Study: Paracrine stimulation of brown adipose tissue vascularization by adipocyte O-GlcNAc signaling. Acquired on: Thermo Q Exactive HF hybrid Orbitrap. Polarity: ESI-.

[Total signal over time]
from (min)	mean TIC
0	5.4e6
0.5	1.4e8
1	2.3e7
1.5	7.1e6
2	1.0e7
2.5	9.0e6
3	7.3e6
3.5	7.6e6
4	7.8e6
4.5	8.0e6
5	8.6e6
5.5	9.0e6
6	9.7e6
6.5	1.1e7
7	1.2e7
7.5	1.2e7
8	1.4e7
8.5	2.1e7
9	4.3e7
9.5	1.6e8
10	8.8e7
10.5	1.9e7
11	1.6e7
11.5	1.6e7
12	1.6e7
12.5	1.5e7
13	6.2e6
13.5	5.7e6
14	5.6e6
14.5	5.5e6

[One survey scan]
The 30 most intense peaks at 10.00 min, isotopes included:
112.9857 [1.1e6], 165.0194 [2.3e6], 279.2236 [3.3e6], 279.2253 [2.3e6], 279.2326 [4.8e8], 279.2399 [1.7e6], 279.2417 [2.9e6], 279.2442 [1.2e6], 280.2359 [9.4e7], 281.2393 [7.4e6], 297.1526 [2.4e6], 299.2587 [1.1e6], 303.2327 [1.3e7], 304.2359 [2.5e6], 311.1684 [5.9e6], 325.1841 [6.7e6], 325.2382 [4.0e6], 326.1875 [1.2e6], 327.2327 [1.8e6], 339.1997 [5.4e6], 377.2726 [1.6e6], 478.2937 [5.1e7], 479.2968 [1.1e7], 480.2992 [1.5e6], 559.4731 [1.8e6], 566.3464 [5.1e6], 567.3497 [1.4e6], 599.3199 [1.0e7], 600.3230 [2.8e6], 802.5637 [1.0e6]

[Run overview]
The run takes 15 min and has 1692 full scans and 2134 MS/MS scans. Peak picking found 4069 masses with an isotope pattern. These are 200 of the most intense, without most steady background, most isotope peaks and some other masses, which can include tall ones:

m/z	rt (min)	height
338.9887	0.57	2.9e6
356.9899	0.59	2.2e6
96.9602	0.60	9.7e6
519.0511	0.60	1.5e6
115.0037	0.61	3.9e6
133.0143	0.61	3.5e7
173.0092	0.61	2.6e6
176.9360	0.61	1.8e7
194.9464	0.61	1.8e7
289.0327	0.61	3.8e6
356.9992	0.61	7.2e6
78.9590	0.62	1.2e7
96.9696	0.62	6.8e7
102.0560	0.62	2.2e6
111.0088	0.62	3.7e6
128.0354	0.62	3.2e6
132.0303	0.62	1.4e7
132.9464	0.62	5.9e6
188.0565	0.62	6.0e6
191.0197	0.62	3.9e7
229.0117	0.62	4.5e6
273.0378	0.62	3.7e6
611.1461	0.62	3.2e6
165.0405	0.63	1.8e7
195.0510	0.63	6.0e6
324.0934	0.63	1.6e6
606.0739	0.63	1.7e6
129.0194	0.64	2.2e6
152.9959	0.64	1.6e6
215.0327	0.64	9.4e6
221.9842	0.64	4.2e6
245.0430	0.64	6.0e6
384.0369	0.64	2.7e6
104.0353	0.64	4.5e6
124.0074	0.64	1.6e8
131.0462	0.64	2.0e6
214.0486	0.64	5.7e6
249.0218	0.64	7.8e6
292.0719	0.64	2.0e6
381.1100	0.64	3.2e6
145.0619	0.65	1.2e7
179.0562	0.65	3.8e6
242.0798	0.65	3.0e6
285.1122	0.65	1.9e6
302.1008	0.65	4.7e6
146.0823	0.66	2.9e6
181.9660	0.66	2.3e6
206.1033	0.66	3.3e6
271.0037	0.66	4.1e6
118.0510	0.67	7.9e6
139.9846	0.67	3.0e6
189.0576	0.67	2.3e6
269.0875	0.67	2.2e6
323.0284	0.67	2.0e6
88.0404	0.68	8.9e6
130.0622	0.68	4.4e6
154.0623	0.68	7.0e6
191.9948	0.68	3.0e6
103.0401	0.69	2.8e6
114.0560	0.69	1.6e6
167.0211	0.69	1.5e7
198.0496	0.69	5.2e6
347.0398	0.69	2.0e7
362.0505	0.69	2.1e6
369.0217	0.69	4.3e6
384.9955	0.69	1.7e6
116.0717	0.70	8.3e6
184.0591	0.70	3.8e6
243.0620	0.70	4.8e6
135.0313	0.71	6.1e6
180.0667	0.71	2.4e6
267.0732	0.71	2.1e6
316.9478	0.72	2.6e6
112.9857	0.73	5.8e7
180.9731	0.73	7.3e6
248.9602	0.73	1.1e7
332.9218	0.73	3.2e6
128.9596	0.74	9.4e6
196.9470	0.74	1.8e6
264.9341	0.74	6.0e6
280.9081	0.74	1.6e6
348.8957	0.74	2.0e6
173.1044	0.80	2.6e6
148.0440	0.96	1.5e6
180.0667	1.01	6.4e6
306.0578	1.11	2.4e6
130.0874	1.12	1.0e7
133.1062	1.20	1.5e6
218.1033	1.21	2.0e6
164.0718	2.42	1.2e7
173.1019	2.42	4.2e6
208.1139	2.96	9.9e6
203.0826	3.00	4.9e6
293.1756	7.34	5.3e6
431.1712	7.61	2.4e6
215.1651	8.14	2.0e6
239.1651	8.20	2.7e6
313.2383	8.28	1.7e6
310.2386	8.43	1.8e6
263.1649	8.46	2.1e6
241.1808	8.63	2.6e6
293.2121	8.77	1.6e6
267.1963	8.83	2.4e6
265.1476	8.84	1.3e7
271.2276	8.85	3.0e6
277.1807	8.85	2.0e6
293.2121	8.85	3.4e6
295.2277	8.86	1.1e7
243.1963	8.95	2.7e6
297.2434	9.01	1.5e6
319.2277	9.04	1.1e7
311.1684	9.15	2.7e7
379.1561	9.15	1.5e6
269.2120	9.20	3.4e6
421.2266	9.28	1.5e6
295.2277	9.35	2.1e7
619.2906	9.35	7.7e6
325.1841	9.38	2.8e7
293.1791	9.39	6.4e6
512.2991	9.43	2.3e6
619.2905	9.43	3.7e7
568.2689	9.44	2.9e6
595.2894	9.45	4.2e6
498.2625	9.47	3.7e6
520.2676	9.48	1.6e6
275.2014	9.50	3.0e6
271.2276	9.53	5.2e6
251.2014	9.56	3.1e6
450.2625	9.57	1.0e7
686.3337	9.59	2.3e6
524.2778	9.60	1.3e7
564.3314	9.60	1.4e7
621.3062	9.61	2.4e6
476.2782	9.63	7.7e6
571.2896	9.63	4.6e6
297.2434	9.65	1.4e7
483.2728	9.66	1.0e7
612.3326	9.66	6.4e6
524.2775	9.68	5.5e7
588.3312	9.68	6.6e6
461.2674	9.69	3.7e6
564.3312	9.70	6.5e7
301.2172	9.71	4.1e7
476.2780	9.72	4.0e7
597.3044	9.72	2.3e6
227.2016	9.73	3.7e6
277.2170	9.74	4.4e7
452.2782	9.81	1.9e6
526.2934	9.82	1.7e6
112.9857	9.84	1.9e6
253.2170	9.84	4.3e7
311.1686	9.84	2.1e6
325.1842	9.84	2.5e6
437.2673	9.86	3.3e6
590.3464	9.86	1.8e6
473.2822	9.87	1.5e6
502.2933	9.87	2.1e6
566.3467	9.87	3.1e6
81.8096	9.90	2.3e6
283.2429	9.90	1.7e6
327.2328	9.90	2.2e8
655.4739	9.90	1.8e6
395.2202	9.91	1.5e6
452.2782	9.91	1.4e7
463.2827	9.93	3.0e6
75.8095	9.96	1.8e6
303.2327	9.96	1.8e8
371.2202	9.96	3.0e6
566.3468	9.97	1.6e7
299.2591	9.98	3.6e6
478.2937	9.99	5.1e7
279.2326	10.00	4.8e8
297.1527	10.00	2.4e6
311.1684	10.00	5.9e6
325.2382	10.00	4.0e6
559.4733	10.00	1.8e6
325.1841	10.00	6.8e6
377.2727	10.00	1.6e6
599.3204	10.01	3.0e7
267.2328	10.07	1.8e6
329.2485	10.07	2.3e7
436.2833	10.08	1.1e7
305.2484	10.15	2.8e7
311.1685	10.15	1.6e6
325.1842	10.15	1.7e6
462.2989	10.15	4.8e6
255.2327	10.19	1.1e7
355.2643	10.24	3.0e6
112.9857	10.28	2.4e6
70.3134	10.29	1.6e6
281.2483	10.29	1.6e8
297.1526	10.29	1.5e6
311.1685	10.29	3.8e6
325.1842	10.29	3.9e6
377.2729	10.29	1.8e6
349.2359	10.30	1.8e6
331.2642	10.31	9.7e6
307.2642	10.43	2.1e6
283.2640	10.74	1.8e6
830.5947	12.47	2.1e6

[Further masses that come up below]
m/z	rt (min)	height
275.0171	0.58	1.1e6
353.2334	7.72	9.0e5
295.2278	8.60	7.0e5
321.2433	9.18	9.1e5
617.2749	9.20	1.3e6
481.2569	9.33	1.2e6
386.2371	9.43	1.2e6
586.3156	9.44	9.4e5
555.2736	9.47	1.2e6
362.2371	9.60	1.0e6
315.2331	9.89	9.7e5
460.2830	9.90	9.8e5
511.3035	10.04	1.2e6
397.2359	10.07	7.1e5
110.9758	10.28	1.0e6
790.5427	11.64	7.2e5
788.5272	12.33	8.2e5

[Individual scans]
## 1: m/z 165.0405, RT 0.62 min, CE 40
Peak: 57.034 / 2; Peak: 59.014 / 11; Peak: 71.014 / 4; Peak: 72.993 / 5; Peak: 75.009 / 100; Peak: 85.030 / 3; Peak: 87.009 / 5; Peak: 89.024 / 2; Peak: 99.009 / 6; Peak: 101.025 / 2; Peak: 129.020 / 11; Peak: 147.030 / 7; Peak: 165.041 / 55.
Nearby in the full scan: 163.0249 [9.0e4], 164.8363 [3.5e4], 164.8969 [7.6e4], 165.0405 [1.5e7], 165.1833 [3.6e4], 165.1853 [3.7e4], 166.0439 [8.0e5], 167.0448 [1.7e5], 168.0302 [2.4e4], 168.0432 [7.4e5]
Likely Xylonic acid, O=C(O)C(O)C(O)C(O)CO (C5H10O6, [M-H]-). Likely class: Organooxygen compounds.
Peak assignments: 165.041 C5H9O6- (precursor); 147.030 C5H7O5- (loss of H2O); 129.020 C5H5O4- (loss of 2 H2O); 99.009 C4H3O3-; 87.009 C3H3O3- (loss of C2H6O3); 75.009 C2H3O3- (loss of C3H6O3); 72.993 C2HO3- (loss of C3H8O3); 71.014 C3H3O2- (loss of C2H6O4); 59.014 C2H3O2- acetate or sugar cross-ring ion
Candidates for C5H10O6 [M-H]-, with the chance of each: 78% Xylonic acid, O=C(O)C(O)C(O)C(O)CO; 22% not listed

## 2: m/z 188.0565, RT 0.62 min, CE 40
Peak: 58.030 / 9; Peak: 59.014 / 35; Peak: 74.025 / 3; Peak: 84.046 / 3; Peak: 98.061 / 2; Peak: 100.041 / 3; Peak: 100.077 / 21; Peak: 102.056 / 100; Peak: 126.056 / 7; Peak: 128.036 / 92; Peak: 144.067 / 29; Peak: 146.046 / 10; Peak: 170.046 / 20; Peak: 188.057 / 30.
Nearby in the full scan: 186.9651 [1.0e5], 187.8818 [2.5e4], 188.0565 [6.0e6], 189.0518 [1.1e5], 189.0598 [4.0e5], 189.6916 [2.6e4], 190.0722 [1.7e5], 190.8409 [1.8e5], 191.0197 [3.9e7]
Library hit: N-acetyl-dl-glutamic acid; C7H11NO5; [M-H]-; CC(O)=NC(CCC(=O)O)C(=O)O. A positional isomer or stereoisomer could give the same spectrum. (Organic acids and derivatives / Carboxylic acids and derivatives).
Peak assignments: 188.057 C7H10NO5- (precursor); 170.046 C7H8NO4- (loss of H2O); 146.046 C5H8NO4- (loss of C2H2O); 144.067 C6H10NO3- (loss of CO2); 128.036 C5H6NO3- (piece *CC(N=C(C)O)C(=O)O); 126.056 C6H8NO2- (loss of CH2O3); 102.056 C4H8NO2- (loss of C3H2O3); 100.077 C5H10NO- (loss of C2O4); 100.041 C4H6NO2- (loss of C3H4O3); 84.046 C4H6NO- (loss of C3H4O4); 59.014 C2H3O2- acetate or sugar cross-ring ion; 58.030 C2H4NO- (loss of C5H6O4)

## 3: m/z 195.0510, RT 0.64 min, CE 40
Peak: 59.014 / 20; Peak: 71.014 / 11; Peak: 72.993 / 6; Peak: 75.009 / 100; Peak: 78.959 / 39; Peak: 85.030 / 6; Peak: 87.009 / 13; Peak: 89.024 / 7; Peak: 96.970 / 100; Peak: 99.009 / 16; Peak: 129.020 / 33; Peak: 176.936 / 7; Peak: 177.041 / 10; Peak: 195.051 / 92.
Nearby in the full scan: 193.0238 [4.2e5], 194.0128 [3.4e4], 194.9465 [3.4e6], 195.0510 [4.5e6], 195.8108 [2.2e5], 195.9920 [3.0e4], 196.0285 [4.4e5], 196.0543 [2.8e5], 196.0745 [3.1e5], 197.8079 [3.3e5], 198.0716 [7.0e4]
Likely Gluconic acid, O=C(O)C(O)C(O)C(O)C(O)CO or a close isomer (C6H12O7, [M-H]-). Likely class: Organooxygen compounds.
Peak assignments: 195.051 C6H11O7- (precursor); 177.041 C6H9O6- (loss of H2O); 129.020 C5H5O4-; 99.009 C4H3O3-; 89.024 C3H5O3- (loss of C3H6O4); 87.009 C3H3O3- (loss of C3H8O4); 85.030 C4H5O2- (loss of C2H6O5); 75.009 C2H3O3- (loss of C4H8O4); 72.993 C2HO3- (loss of C4H10O4); 71.014 C3H3O2- (loss of C3H8O5); 59.014 C2H3O2- (loss of C4H8O5)

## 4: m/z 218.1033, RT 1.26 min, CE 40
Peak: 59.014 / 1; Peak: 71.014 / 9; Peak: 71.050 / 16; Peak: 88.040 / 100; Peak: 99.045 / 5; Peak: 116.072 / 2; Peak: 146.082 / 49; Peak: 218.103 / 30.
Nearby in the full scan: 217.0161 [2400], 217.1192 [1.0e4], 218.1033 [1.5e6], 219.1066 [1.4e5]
C9H17NO5, seen as [M-H]-. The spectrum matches pantothenic acid, CC(C)(CO)C(O)C(=O)NCCC(=O)O (MSI level 2). Class: Organooxygen compounds.
Peak assignments: 218.103 C9H16NO5- (precursor); 146.082 C6H12NO3- (piece *NC(=O)C(O)C(C)(C)CO); 116.072 C5H10NO2- (loss of C4H6O3); 99.045 C5H7O2- (loss of C4H9NO3); 88.040 C3H6NO2- (loss of C6H10O3); 71.050 C4H7O- (piece *C(C)(C)CO); 71.014 C3H3O2- (loss of C6H13NO3); 59.014 C2H3O2- acetate or sugar cross-ring ion

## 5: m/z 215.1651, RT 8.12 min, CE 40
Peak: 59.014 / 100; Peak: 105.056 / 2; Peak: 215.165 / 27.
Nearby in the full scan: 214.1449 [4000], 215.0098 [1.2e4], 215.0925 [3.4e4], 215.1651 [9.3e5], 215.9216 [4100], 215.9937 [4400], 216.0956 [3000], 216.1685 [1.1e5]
Likely 3-hydroxylauric acid, CCCCCCCCCC(O)CC(=O)O or a close isomer (C12H24O3, [M-H]-).
Peak assignments: 215.165 C12H23O3- (precursor); 59.014 C2H3O2- (loss of C10H20O)

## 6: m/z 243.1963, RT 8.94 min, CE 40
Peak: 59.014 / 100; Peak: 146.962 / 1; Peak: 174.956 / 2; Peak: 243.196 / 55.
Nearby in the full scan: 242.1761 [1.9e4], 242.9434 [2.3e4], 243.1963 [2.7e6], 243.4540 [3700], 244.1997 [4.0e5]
Tentatively hydroxytetradecanoate, CCCCCCCCCCCC(O)CC(=O)O or a related isomer (C14H28O3, [M-H]-). Likely class: Fatty Acyls.
Peak assignments: 243.196 C14H27O3- (precursor); 59.014 C2H3O2- (loss of C12H24O)

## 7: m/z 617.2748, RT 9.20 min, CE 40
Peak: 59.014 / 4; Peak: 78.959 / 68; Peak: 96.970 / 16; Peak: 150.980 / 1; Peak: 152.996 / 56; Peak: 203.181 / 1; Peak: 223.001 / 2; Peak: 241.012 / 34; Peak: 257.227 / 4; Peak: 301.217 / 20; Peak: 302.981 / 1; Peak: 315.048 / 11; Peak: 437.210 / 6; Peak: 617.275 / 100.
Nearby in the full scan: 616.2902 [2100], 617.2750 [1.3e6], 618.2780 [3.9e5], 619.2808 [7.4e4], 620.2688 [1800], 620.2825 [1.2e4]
Fragments are those of a lysophosphatidylinositol. Mass fits LPI 20:5, C29H47O12P, as [M-H]-.
Peak assignments: 617.275 C29H46O12P- (precursor); 437.210 C23H34O6P- (loss of C6H12O6); 315.048 C9H16O10P-; 301.217 C20H29O2-; 257.227 C19H29-; 241.012 C6H10O8P-; 152.996 C3H6O5P-; 96.970 H2O4P-; 78.959 O3P-; 59.014 C2H3O2-

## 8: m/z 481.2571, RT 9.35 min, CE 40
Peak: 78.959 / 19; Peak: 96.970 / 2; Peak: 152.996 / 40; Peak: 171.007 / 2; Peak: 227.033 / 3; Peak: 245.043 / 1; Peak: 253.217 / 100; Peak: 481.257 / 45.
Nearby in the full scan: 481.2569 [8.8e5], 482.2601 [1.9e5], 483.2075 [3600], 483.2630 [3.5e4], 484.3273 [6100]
[M-H]- of LPG 16:1, C22H43O9P (rule-based lipid annotation). The chain is known only by its carbons and double bonds.
Peak assignments: 481.257 C22H42O9P- (precursor); 253.217 C16H29O2-; 152.996 C3H6O5P-; 78.959 O3P-

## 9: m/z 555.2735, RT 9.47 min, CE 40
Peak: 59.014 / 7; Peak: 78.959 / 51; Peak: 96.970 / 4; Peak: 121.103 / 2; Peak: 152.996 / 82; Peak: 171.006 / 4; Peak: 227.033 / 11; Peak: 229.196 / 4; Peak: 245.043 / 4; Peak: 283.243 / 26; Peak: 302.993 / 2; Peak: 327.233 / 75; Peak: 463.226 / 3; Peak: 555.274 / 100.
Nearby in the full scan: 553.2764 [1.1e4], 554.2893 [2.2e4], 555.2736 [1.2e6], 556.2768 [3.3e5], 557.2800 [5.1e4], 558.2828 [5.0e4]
[M-H]- of LPG 22:6, C28H45O9P (rule-based lipid annotation).
Peak assignments: 555.274 C28H44O9P- (precursor); 327.233 C22H31O2-; 283.243 C21H31-; 245.043 C6H14O8P-; 229.196 C17H25-; 227.033 C6H12O7P-; 171.006 C3H8O6P-; 152.996 C3H6O5P-; 96.970 H2O4P-; 78.959 O3P-; 59.014 C2H3O2-

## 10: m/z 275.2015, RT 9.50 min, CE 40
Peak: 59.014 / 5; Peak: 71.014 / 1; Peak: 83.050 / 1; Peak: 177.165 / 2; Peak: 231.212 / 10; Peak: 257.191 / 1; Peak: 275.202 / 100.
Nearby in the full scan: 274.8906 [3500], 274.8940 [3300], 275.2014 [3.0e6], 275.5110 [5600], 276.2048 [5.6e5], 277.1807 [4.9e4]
A weak lead: FA 18:4, C18H28O2, [M-H]-.
Peak assignments: 275.202 C18H27O2- (precursor); 257.191 C18H25O- (loss of H2O); 231.212 C17H27- (loss of CO2); 177.165 C13H21- (loss of C5H6O2); 83.050 C5H7O- (loss of C13H20O); 71.014 C3H3O2-; 59.014 C2H3O2-

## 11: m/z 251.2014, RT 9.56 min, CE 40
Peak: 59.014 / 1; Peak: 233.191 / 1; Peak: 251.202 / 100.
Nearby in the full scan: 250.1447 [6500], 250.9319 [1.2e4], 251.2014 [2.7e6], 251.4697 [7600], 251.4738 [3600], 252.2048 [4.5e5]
A weak lead: FA 16:2, C16H28O2, [M-H]-.
Peak assignments: 251.202 C16H27O2- (precursor); 233.191 C16H25O- (loss of H2O); 59.014 C2H3O2- (loss of C14H24)

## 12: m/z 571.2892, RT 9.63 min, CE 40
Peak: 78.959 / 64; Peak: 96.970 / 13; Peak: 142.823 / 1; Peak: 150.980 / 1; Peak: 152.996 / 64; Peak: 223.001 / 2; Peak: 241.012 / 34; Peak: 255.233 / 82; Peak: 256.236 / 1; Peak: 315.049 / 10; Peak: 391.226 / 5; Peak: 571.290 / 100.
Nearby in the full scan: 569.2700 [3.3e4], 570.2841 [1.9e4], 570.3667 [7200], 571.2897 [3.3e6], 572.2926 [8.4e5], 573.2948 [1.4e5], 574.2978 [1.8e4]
Lipid: LPI 16:0 (C25H49O12P, [M-H]-).
Peak assignments: 571.290 C25H48O12P- (precursor); 391.226 C19H36O6P- (loss of C6H12O6); 315.049 C9H16O10P-; 255.233 C16H31O2-; 241.012 C6H10O8P-; 152.996 C3H6O5P-; 96.970 H2O4P-; 78.959 O3P-

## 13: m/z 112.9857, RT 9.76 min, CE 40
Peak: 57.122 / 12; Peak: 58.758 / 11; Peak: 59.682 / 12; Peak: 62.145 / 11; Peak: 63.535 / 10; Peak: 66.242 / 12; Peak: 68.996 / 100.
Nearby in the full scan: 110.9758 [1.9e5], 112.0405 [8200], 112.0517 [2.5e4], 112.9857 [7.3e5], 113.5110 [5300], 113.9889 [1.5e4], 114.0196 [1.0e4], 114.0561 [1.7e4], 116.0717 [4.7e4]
[M-H]- of C2HF3O2; best candidate, uncertain: Trifluoroacetic acid, O=C(O)C(F)(F)F. Likely class: Carboxylic acids and derivatives. A better scan would help confirm this.
Peak assignments: 68.996 CF3- (loss of CO2)
Candidates for C2HF3O2 [M-H]-, with the chance of each: 54% Trifluoroacetic acid, O=C(O)C(F)(F)F; 9% 2,2-difluoro-2-hydroxyacetyl fluoride, O=C(F)C(O)(F)F; 5% difluoromethyl carbonofluoridate, O=C(F)OC(F)F; 32% not listed

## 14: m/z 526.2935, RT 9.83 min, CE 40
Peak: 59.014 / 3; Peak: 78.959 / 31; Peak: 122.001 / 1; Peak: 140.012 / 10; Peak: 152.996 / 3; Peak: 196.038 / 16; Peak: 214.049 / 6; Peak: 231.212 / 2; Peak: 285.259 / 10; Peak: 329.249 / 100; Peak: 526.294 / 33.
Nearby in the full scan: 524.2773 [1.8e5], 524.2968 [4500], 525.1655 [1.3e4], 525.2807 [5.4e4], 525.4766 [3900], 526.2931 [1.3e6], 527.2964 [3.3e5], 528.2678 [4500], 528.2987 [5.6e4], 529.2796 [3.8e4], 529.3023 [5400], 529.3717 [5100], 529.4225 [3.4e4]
Lipid: LPE 22:5 (C27H46NO7P, [M-H]-). The chain is known only by its carbons and double bonds.
Peak assignments: 526.294 C27H45NO7P- (precursor); 329.249 C22H33O2- (loss of C5H12NO5P); 285.259 C21H33-; 214.049 C5H13NO6P-; 196.038 C5H11NO5P-; 140.012 C2H7NO4P-; 78.959 O3P-

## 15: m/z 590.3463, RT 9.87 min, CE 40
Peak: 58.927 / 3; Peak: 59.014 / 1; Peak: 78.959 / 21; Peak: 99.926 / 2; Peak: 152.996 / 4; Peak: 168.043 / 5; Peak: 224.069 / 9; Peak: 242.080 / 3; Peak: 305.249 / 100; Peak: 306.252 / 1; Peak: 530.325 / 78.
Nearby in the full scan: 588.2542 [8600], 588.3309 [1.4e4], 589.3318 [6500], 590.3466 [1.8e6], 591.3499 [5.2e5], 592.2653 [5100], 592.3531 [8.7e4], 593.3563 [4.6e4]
Fragments are those of a lysophosphatidylcholine. Mass fits LPC 20:3, C28H52NO7P, as [M+HCOO]-. The chain is known only by its carbons and double bonds.
Peak assignments: 530.325 C27H49NO7P- (loss of C2H4O2); 305.249 C20H33O2-; 224.069 C7H15NO5P-; 168.043 C4H11NO4P-; 78.959 O3P-

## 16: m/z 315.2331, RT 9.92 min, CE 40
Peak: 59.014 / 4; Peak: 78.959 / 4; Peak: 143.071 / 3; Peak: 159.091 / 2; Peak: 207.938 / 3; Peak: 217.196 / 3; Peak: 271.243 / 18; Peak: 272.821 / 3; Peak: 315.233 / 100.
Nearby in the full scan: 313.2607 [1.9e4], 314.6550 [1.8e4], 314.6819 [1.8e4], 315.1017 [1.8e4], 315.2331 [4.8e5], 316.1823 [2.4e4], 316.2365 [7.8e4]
A weak lead: FA 21:5, C21H32O2, [M-H]-.
Peak assignments: 315.233 C21H31O2- (precursor); 271.243 C20H31- (loss of CO2); 217.196 C16H25- (loss of C5H6O2); 59.014 C2H3O2-

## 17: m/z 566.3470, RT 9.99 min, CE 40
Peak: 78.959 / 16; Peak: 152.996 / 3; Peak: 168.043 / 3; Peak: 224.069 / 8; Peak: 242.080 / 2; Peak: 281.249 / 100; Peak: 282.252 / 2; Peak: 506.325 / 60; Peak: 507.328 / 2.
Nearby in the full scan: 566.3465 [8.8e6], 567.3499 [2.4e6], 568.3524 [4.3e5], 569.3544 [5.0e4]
Level 3: LPC 18:1 | C26H52NO7P | [M+HCOO]-.
Peak assignments: 506.325 C25H49NO7P- (loss of C2H4O2); 281.249 C18H33O2-; 224.069 C7H15NO5P-; 78.959 O3P-

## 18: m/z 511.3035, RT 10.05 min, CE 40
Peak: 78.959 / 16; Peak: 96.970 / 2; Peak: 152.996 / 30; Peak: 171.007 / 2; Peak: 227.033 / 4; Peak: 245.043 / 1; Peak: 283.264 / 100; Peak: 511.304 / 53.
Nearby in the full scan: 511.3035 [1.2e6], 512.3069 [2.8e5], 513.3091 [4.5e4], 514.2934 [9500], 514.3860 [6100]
Level 3: LPG 18:0 | C24H49O9P | [M-H]-.
Peak assignments: 511.304 C24H48O9P- (precursor); 283.264 C18H35O2-; 227.033 C6H12O7P-; 152.996 C3H6O5P-; 78.959 O3P-

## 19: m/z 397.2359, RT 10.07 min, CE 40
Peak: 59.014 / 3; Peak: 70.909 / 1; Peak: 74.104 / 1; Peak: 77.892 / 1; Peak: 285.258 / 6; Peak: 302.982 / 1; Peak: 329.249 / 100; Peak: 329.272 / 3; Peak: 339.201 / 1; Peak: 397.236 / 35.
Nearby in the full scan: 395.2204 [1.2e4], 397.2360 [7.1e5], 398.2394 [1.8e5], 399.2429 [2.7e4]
Probably FA 22:5, C22H34O2, as [M-H+HCOONa]-. Another ion of the same compound would help confirm this.
Peak assignments: 397.236 C23H34NaO4- (precursor); 329.249 C22H33O2- (loss of CHNaO2); 285.258 C21H33- (loss of C2HNaO4)

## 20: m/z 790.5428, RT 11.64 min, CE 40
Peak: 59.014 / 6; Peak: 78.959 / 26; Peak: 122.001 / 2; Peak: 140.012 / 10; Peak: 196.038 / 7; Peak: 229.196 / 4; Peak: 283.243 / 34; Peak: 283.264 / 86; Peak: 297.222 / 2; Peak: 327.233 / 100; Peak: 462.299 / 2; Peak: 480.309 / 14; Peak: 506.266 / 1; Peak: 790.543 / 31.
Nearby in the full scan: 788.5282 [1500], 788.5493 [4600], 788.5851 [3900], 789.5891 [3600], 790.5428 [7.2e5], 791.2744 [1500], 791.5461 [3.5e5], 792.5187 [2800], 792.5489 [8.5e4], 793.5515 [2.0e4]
Fragments are those of a phosphatidylethanolamine. Mass fits PE 18:0_22:6, C45H78NO8P, as [M-H]-. Chain lengths come from the fragments; sn-positions and double-bond positions are open.
Peak assignments: 790.543 C45H77NO8P- (precursor); 480.309 C23H47NO7P-; 327.233 C22H31O2-; 283.264 C18H35O2-; 283.243 C21H31-; 196.038 C5H11NO5P-; 140.012 C2H7NO4P-; 78.959 O3P-; 59.014 C2H3O2-

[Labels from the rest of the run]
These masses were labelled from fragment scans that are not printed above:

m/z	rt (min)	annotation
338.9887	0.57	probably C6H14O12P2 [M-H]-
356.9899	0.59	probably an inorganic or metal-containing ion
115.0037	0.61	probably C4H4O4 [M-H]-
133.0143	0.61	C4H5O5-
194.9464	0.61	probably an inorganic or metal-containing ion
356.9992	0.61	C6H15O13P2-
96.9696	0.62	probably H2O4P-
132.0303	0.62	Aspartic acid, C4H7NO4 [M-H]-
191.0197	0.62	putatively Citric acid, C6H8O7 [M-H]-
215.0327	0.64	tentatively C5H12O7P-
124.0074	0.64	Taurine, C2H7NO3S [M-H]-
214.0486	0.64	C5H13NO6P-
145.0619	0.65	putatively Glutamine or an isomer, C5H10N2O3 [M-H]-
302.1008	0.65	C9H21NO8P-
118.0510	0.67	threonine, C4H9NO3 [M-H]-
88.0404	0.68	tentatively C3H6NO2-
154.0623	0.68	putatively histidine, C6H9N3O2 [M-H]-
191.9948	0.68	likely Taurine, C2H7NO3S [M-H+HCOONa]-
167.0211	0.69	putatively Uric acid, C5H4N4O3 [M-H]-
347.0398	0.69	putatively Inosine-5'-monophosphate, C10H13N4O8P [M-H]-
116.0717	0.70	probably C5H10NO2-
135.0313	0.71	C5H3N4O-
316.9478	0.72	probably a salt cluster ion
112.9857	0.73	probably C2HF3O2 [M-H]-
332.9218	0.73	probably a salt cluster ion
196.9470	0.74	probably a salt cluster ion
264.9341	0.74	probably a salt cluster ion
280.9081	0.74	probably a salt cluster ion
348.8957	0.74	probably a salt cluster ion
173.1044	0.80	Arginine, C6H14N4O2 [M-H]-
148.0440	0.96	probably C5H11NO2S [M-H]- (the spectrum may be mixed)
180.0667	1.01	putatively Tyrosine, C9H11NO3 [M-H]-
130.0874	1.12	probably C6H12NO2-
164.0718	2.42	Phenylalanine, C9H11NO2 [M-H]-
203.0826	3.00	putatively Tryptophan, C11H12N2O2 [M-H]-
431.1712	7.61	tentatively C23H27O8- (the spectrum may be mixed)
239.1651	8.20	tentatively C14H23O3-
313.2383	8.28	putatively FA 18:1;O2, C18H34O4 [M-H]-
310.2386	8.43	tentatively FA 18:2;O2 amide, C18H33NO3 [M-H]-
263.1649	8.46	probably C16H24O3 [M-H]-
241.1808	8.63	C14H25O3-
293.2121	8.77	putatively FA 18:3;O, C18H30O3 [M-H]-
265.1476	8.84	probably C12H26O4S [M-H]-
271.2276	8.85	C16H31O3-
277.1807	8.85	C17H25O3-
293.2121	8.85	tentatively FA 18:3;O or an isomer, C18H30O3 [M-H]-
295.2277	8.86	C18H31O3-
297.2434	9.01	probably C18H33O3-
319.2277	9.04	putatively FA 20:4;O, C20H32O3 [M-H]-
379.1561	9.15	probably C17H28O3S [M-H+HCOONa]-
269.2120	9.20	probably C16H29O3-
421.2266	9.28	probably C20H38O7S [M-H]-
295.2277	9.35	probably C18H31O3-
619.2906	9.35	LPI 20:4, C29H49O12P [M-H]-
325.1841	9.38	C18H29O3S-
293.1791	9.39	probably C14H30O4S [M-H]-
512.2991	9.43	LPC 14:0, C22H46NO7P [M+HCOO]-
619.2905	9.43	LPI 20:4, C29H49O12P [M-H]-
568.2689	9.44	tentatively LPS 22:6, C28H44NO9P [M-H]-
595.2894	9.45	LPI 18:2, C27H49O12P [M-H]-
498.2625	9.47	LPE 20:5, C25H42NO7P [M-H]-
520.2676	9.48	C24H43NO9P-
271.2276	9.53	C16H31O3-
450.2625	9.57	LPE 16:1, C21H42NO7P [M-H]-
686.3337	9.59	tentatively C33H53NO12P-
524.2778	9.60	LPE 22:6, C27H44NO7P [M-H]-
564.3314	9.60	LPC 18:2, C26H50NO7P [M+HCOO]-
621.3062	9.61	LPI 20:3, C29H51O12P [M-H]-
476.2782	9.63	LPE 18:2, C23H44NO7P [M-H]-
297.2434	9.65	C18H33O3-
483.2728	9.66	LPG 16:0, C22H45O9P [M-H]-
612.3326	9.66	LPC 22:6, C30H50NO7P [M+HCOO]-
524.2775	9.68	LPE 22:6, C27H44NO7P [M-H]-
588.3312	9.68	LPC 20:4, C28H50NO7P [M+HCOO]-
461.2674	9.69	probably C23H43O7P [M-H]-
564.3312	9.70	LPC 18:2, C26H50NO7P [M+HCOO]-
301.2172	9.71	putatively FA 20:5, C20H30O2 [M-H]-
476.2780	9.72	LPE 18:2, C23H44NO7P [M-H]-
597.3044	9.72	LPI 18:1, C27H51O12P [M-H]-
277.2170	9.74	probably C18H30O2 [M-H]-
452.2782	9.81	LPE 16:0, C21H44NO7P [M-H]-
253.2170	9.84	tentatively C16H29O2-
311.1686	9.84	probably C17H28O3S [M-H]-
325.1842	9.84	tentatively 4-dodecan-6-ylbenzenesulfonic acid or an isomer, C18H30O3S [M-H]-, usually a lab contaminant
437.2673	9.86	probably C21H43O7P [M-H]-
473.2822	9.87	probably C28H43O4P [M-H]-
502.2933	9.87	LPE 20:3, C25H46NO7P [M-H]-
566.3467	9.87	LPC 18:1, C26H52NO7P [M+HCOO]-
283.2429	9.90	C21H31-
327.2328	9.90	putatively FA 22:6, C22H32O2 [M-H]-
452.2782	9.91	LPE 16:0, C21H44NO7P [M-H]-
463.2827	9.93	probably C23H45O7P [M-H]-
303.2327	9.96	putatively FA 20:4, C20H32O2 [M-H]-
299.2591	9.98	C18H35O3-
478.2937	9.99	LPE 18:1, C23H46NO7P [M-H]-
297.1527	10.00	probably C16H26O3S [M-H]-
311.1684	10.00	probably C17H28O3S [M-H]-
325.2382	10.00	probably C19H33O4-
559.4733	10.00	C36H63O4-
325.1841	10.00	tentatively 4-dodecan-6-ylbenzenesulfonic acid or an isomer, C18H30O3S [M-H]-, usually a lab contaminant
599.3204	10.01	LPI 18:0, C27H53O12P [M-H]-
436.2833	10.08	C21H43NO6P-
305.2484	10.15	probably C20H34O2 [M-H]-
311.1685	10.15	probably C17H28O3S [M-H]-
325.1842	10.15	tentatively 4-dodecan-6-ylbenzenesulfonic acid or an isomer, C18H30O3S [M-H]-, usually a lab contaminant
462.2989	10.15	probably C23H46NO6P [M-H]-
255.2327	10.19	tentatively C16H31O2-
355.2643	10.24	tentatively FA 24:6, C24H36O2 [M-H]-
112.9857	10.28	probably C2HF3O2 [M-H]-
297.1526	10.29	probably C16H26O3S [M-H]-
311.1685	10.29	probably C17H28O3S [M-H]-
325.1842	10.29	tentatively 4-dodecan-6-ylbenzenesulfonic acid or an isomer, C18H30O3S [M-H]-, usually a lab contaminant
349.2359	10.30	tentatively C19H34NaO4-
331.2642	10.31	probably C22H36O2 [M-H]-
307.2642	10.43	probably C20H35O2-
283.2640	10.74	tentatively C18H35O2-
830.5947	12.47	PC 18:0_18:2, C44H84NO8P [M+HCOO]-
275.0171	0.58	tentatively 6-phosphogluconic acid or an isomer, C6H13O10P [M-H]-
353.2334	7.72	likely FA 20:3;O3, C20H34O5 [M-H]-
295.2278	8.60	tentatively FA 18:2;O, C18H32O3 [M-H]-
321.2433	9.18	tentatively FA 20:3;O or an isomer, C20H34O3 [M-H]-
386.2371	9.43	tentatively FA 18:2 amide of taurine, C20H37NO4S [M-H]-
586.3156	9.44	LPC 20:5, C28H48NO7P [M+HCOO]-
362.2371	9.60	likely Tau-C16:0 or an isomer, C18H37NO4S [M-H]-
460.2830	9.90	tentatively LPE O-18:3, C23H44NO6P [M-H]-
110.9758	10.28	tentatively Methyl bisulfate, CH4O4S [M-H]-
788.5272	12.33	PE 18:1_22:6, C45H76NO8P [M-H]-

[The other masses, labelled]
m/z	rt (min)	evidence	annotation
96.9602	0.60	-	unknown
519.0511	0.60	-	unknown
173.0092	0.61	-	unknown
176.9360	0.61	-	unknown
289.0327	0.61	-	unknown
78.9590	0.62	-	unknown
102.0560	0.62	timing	probably an in-source fragment of the molecule that gives 188.0565 (putatively N-acetyl-dl-glutamic acid)
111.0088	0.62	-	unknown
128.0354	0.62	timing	probably an in-source fragment of the molecule that gives 188.0565 (putatively N-acetyl-dl-glutamic acid)
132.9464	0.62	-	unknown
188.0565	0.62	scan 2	putatively N-acetyl-dl-glutamic acid, C7H11NO5 [M-H]-
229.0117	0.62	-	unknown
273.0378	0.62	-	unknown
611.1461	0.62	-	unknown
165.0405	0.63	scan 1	likely Xylonic acid, C5H10O6 [M-H]-
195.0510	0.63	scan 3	likely Gluconic acid or an isomer, C6H12O7 [M-H]-
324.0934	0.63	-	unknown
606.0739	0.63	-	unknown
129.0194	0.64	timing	probably an in-source fragment of the molecule that gives 165.0405 (likely Xylonic acid)
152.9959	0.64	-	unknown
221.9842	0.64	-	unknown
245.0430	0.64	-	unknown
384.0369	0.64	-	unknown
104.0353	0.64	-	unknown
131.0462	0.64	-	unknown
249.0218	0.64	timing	probably [2M-H]- of the molecule that gives 124.0074 (Taurine)
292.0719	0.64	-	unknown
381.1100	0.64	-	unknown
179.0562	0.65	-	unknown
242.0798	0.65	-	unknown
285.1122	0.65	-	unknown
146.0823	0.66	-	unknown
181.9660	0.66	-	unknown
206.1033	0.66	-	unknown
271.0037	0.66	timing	probably [2M+Na-2H]- of the molecule that gives 124.0074 (Taurine)
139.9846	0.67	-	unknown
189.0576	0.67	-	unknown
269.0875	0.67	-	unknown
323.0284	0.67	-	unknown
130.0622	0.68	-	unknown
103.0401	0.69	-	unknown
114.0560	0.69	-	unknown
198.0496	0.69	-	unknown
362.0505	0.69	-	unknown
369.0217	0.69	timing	probably [M+Na-2H]- of the molecule that gives 347.0398 (putatively Inosine-5'-monophosphate)
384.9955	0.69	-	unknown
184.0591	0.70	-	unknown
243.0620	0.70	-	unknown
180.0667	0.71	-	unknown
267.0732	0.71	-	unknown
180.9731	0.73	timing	probably [M-H+HCOONa]- of the molecule that gives 112.9857 (C2HF3O2)
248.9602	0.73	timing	probably [2M+Na-2H]- of the molecule that gives 112.9857 (C2HF3O2)
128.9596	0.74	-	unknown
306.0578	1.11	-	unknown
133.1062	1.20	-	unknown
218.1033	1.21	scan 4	putatively pantothenic acid, C9H17NO5 [M-H]-
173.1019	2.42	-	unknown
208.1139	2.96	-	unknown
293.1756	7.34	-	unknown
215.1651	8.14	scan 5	likely 3-hydroxylauric acid or an isomer, C12H24O3 [M-H]-
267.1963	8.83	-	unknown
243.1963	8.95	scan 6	tentatively hydroxytetradecanoate or an isomer, C14H28O3 [M-H]-
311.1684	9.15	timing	probably [M-H]- of the molecule that gives 379.1561 (C17H28O3S)
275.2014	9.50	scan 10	tentatively FA 18:4, C18H28O2 [M-H]-
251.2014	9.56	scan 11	tentatively FA 16:2, C16H28O2 [M-H]-
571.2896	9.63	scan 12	LPI 16:0, C25H49O12P [M-H]-
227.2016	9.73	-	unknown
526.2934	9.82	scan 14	LPE 22:5, C27H46NO7P [M-H]-
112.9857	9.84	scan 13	tentatively Trifluoroacetic acid, C2HF3O2 [M-H]-, usually a lab contaminant
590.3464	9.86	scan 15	LPC 20:3, C28H52NO7P [M+HCOO]-
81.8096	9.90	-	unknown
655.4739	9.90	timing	probably [2M-H]- of the molecule that gives 327.2328 (putatively FA 22:6)
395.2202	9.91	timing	probably [M-H+HCOONa]- of the molecule that gives 327.2328 (putatively FA 22:6)
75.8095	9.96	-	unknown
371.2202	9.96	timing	probably [M-H+HCOONa]- of the molecule that gives 303.2327 (putatively FA 20:4)
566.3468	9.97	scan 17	LPC 18:1, C26H52NO7P [M+HCOO]-
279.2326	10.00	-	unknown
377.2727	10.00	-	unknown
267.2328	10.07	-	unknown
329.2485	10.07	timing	probably [M-H]- of the molecule that gives 397.2359 (likely FA 22:5)
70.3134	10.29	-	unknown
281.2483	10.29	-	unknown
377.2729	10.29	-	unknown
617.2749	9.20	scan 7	LPI 20:5, C29H47O12P [M-H]-
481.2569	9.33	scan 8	LPG 16:1, C22H43O9P [M-H]-
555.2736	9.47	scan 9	LPG 22:6, C28H45O9P [M-H]-
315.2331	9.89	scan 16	tentatively FA 21:5, C21H32O2 [M-H]-
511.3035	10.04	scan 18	LPG 18:0, C24H49O9P [M-H]-
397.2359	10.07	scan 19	likely FA 22:5, C22H34O2 [M-H+HCOONa]-
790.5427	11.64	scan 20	PE 18:0_22:6, C45H78NO8P [M-H]-

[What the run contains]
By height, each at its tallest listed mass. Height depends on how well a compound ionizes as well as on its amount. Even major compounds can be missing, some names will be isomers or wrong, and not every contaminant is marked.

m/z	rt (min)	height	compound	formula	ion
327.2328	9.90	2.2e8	putatively FA 22:6	C22H32O2	[M-H]-
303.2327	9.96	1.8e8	putatively FA 20:4	C20H32O2	[M-H]-
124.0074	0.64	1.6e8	Taurine	C2H7NO3S	[M-H]-
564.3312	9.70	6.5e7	LPC 18:2	C26H50NO7P	[M+HCOO]-
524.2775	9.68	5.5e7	LPE 22:6	C27H44NO7P	[M-H]-
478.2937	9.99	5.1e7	LPE 18:1	C23H46NO7P	[M-H]-
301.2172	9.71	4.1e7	putatively FA 20:5	C20H30O2	[M-H]-
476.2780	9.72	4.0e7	LPE 18:2	C23H44NO7P	[M-H]-
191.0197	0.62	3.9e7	putatively Citric acid	C6H8O7	[M-H]-
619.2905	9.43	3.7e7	LPI 20:4	C29H49O12P	[M-H]-
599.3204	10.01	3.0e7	LPI 18:0	C27H53O12P	[M-H]-
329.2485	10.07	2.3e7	likely FA 22:5	C22H34O2	probably [M-H]-
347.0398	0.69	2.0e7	putatively Inosine-5'-monophosphate	C10H13N4O8P	[M-H]-
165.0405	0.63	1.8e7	likely Xylonic acid	C5H10O6	[M-H]-
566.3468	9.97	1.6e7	LPC 18:1	C26H52NO7P	[M+HCOO]-
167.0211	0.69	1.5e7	putatively Uric acid	C5H4N4O3	[M-H]-
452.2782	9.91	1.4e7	LPE 16:0	C21H44NO7P	[M-H]-
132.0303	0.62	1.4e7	Aspartic acid	C4H7NO4	[M-H]-
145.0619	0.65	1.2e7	putatively Glutamine or an isomer	C5H10N2O3	[M-H]-
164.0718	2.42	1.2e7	Phenylalanine	C9H11NO2	[M-H]-
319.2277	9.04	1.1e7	putatively FA 20:4;O	C20H32O3	[M-H]-
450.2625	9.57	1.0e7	LPE 16:1	C21H42NO7P	[M-H]-
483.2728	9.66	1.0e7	LPG 16:0	C22H45O9P	[M-H]-
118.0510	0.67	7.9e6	threonine	C4H9NO3	[M-H]-
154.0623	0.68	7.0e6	putatively histidine	C6H9N3O2	[M-H]-
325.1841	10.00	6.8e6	tentatively 4-dodecan-6-ylbenzenesulfonic acid or an isomer, usually a lab contaminant	C18H30O3S	[M-H]-
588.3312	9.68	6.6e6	LPC 20:4	C28H50NO7P	[M+HCOO]-
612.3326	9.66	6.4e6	LPC 22:6	C30H50NO7P	[M+HCOO]-
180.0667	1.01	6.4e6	putatively Tyrosine	C9H11NO3	[M-H]-
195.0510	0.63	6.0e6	likely Gluconic acid or an isomer	C6H12O7	[M-H]-
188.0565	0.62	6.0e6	putatively N-acetyl-dl-glutamic acid	C7H11NO5	[M-H]-
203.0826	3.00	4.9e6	putatively Tryptophan	C11H12N2O2	[M-H]-
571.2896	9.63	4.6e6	LPI 16:0	C25H49O12P	[M-H]-
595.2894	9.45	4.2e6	LPI 18:2	C27H49O12P	[M-H]-
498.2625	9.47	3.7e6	LPE 20:5	C25H42NO7P	[M-H]-
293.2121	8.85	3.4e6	tentatively FA 18:3;O or an isomer	C18H30O3	[M-H]-
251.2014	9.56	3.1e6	tentatively FA 16:2	C16H28O2	[M-H]-
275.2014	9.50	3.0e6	tentatively FA 18:4	C18H28O2	[M-H]-
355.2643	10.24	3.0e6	tentatively FA 24:6	C24H36O2	[M-H]-
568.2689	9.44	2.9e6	tentatively LPS 22:6	C28H44NO9P	[M-H]-
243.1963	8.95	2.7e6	tentatively hydroxytetradecanoate or an isomer	C14H28O3	[M-H]-
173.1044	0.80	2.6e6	Arginine	C6H14N4O2	[M-H]-
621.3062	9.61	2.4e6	LPI 20:3	C29H51O12P	[M-H]-
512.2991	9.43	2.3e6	LPC 14:0	C22H46NO7P	[M+HCOO]-
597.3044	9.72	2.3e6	LPI 18:1	C27H51O12P	[M-H]-
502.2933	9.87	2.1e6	LPE 20:3	C25H46NO7P	[M-H]-
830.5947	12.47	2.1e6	PC 18:0_18:2	C44H84NO8P	[M+HCOO]-
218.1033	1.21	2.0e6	putatively pantothenic acid	C9H17NO5	[M-H]-
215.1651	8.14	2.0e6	likely 3-hydroxylauric acid or an isomer	C12H24O3	[M-H]-
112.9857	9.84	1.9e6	tentatively Trifluoroacetic acid, usually a lab contaminant	C2HF3O2	[M-H]-
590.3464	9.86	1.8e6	LPC 20:3	C28H52NO7P	[M+HCOO]-
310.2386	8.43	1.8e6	tentatively FA 18:2;O2 amide	C18H33NO3	[M-H]-
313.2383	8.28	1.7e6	putatively FA 18:1;O2	C18H34O4	[M-H]-
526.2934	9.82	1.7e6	LPE 22:5	C27H46NO7P	[M-H]-
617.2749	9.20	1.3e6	LPI 20:5	C29H47O12P	[M-H]-
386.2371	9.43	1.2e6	tentatively FA 18:2 amide of taurine	C20H37NO4S	[M-H]-
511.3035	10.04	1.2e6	LPG 18:0	C24H49O9P	[M-H]-
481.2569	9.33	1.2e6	LPG 16:1	C22H43O9P	[M-H]-
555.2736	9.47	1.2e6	LPG 22:6	C28H45O9P	[M-H]-
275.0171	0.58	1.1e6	tentatively 6-phosphogluconic acid or an isomer	C6H13O10P	[M-H]-
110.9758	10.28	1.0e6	tentatively Methyl bisulfate	CH4O4S	[M-H]-
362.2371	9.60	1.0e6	likely Tau-C16:0 or an isomer	C18H37NO4S	[M-H]-
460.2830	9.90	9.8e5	tentatively LPE O-18:3	C23H44NO6P	[M-H]-
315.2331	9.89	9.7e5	tentatively FA 21:5	C21H32O2	[M-H]-
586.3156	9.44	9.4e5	LPC 20:5	C28H48NO7P	[M+HCOO]-
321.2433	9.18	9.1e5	tentatively FA 20:3;O or an isomer	C20H34O3	[M-H]-
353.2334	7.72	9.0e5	likely FA 20:3;O3	C20H34O5	[M-H]-
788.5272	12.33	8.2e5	PE 18:1_22:6	C45H76NO8P	[M-H]-
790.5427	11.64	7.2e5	PE 18:0_22:6	C45H78NO8P	[M-H]-
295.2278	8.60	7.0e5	tentatively FA 18:2;O	C18H32O3	[M-H]-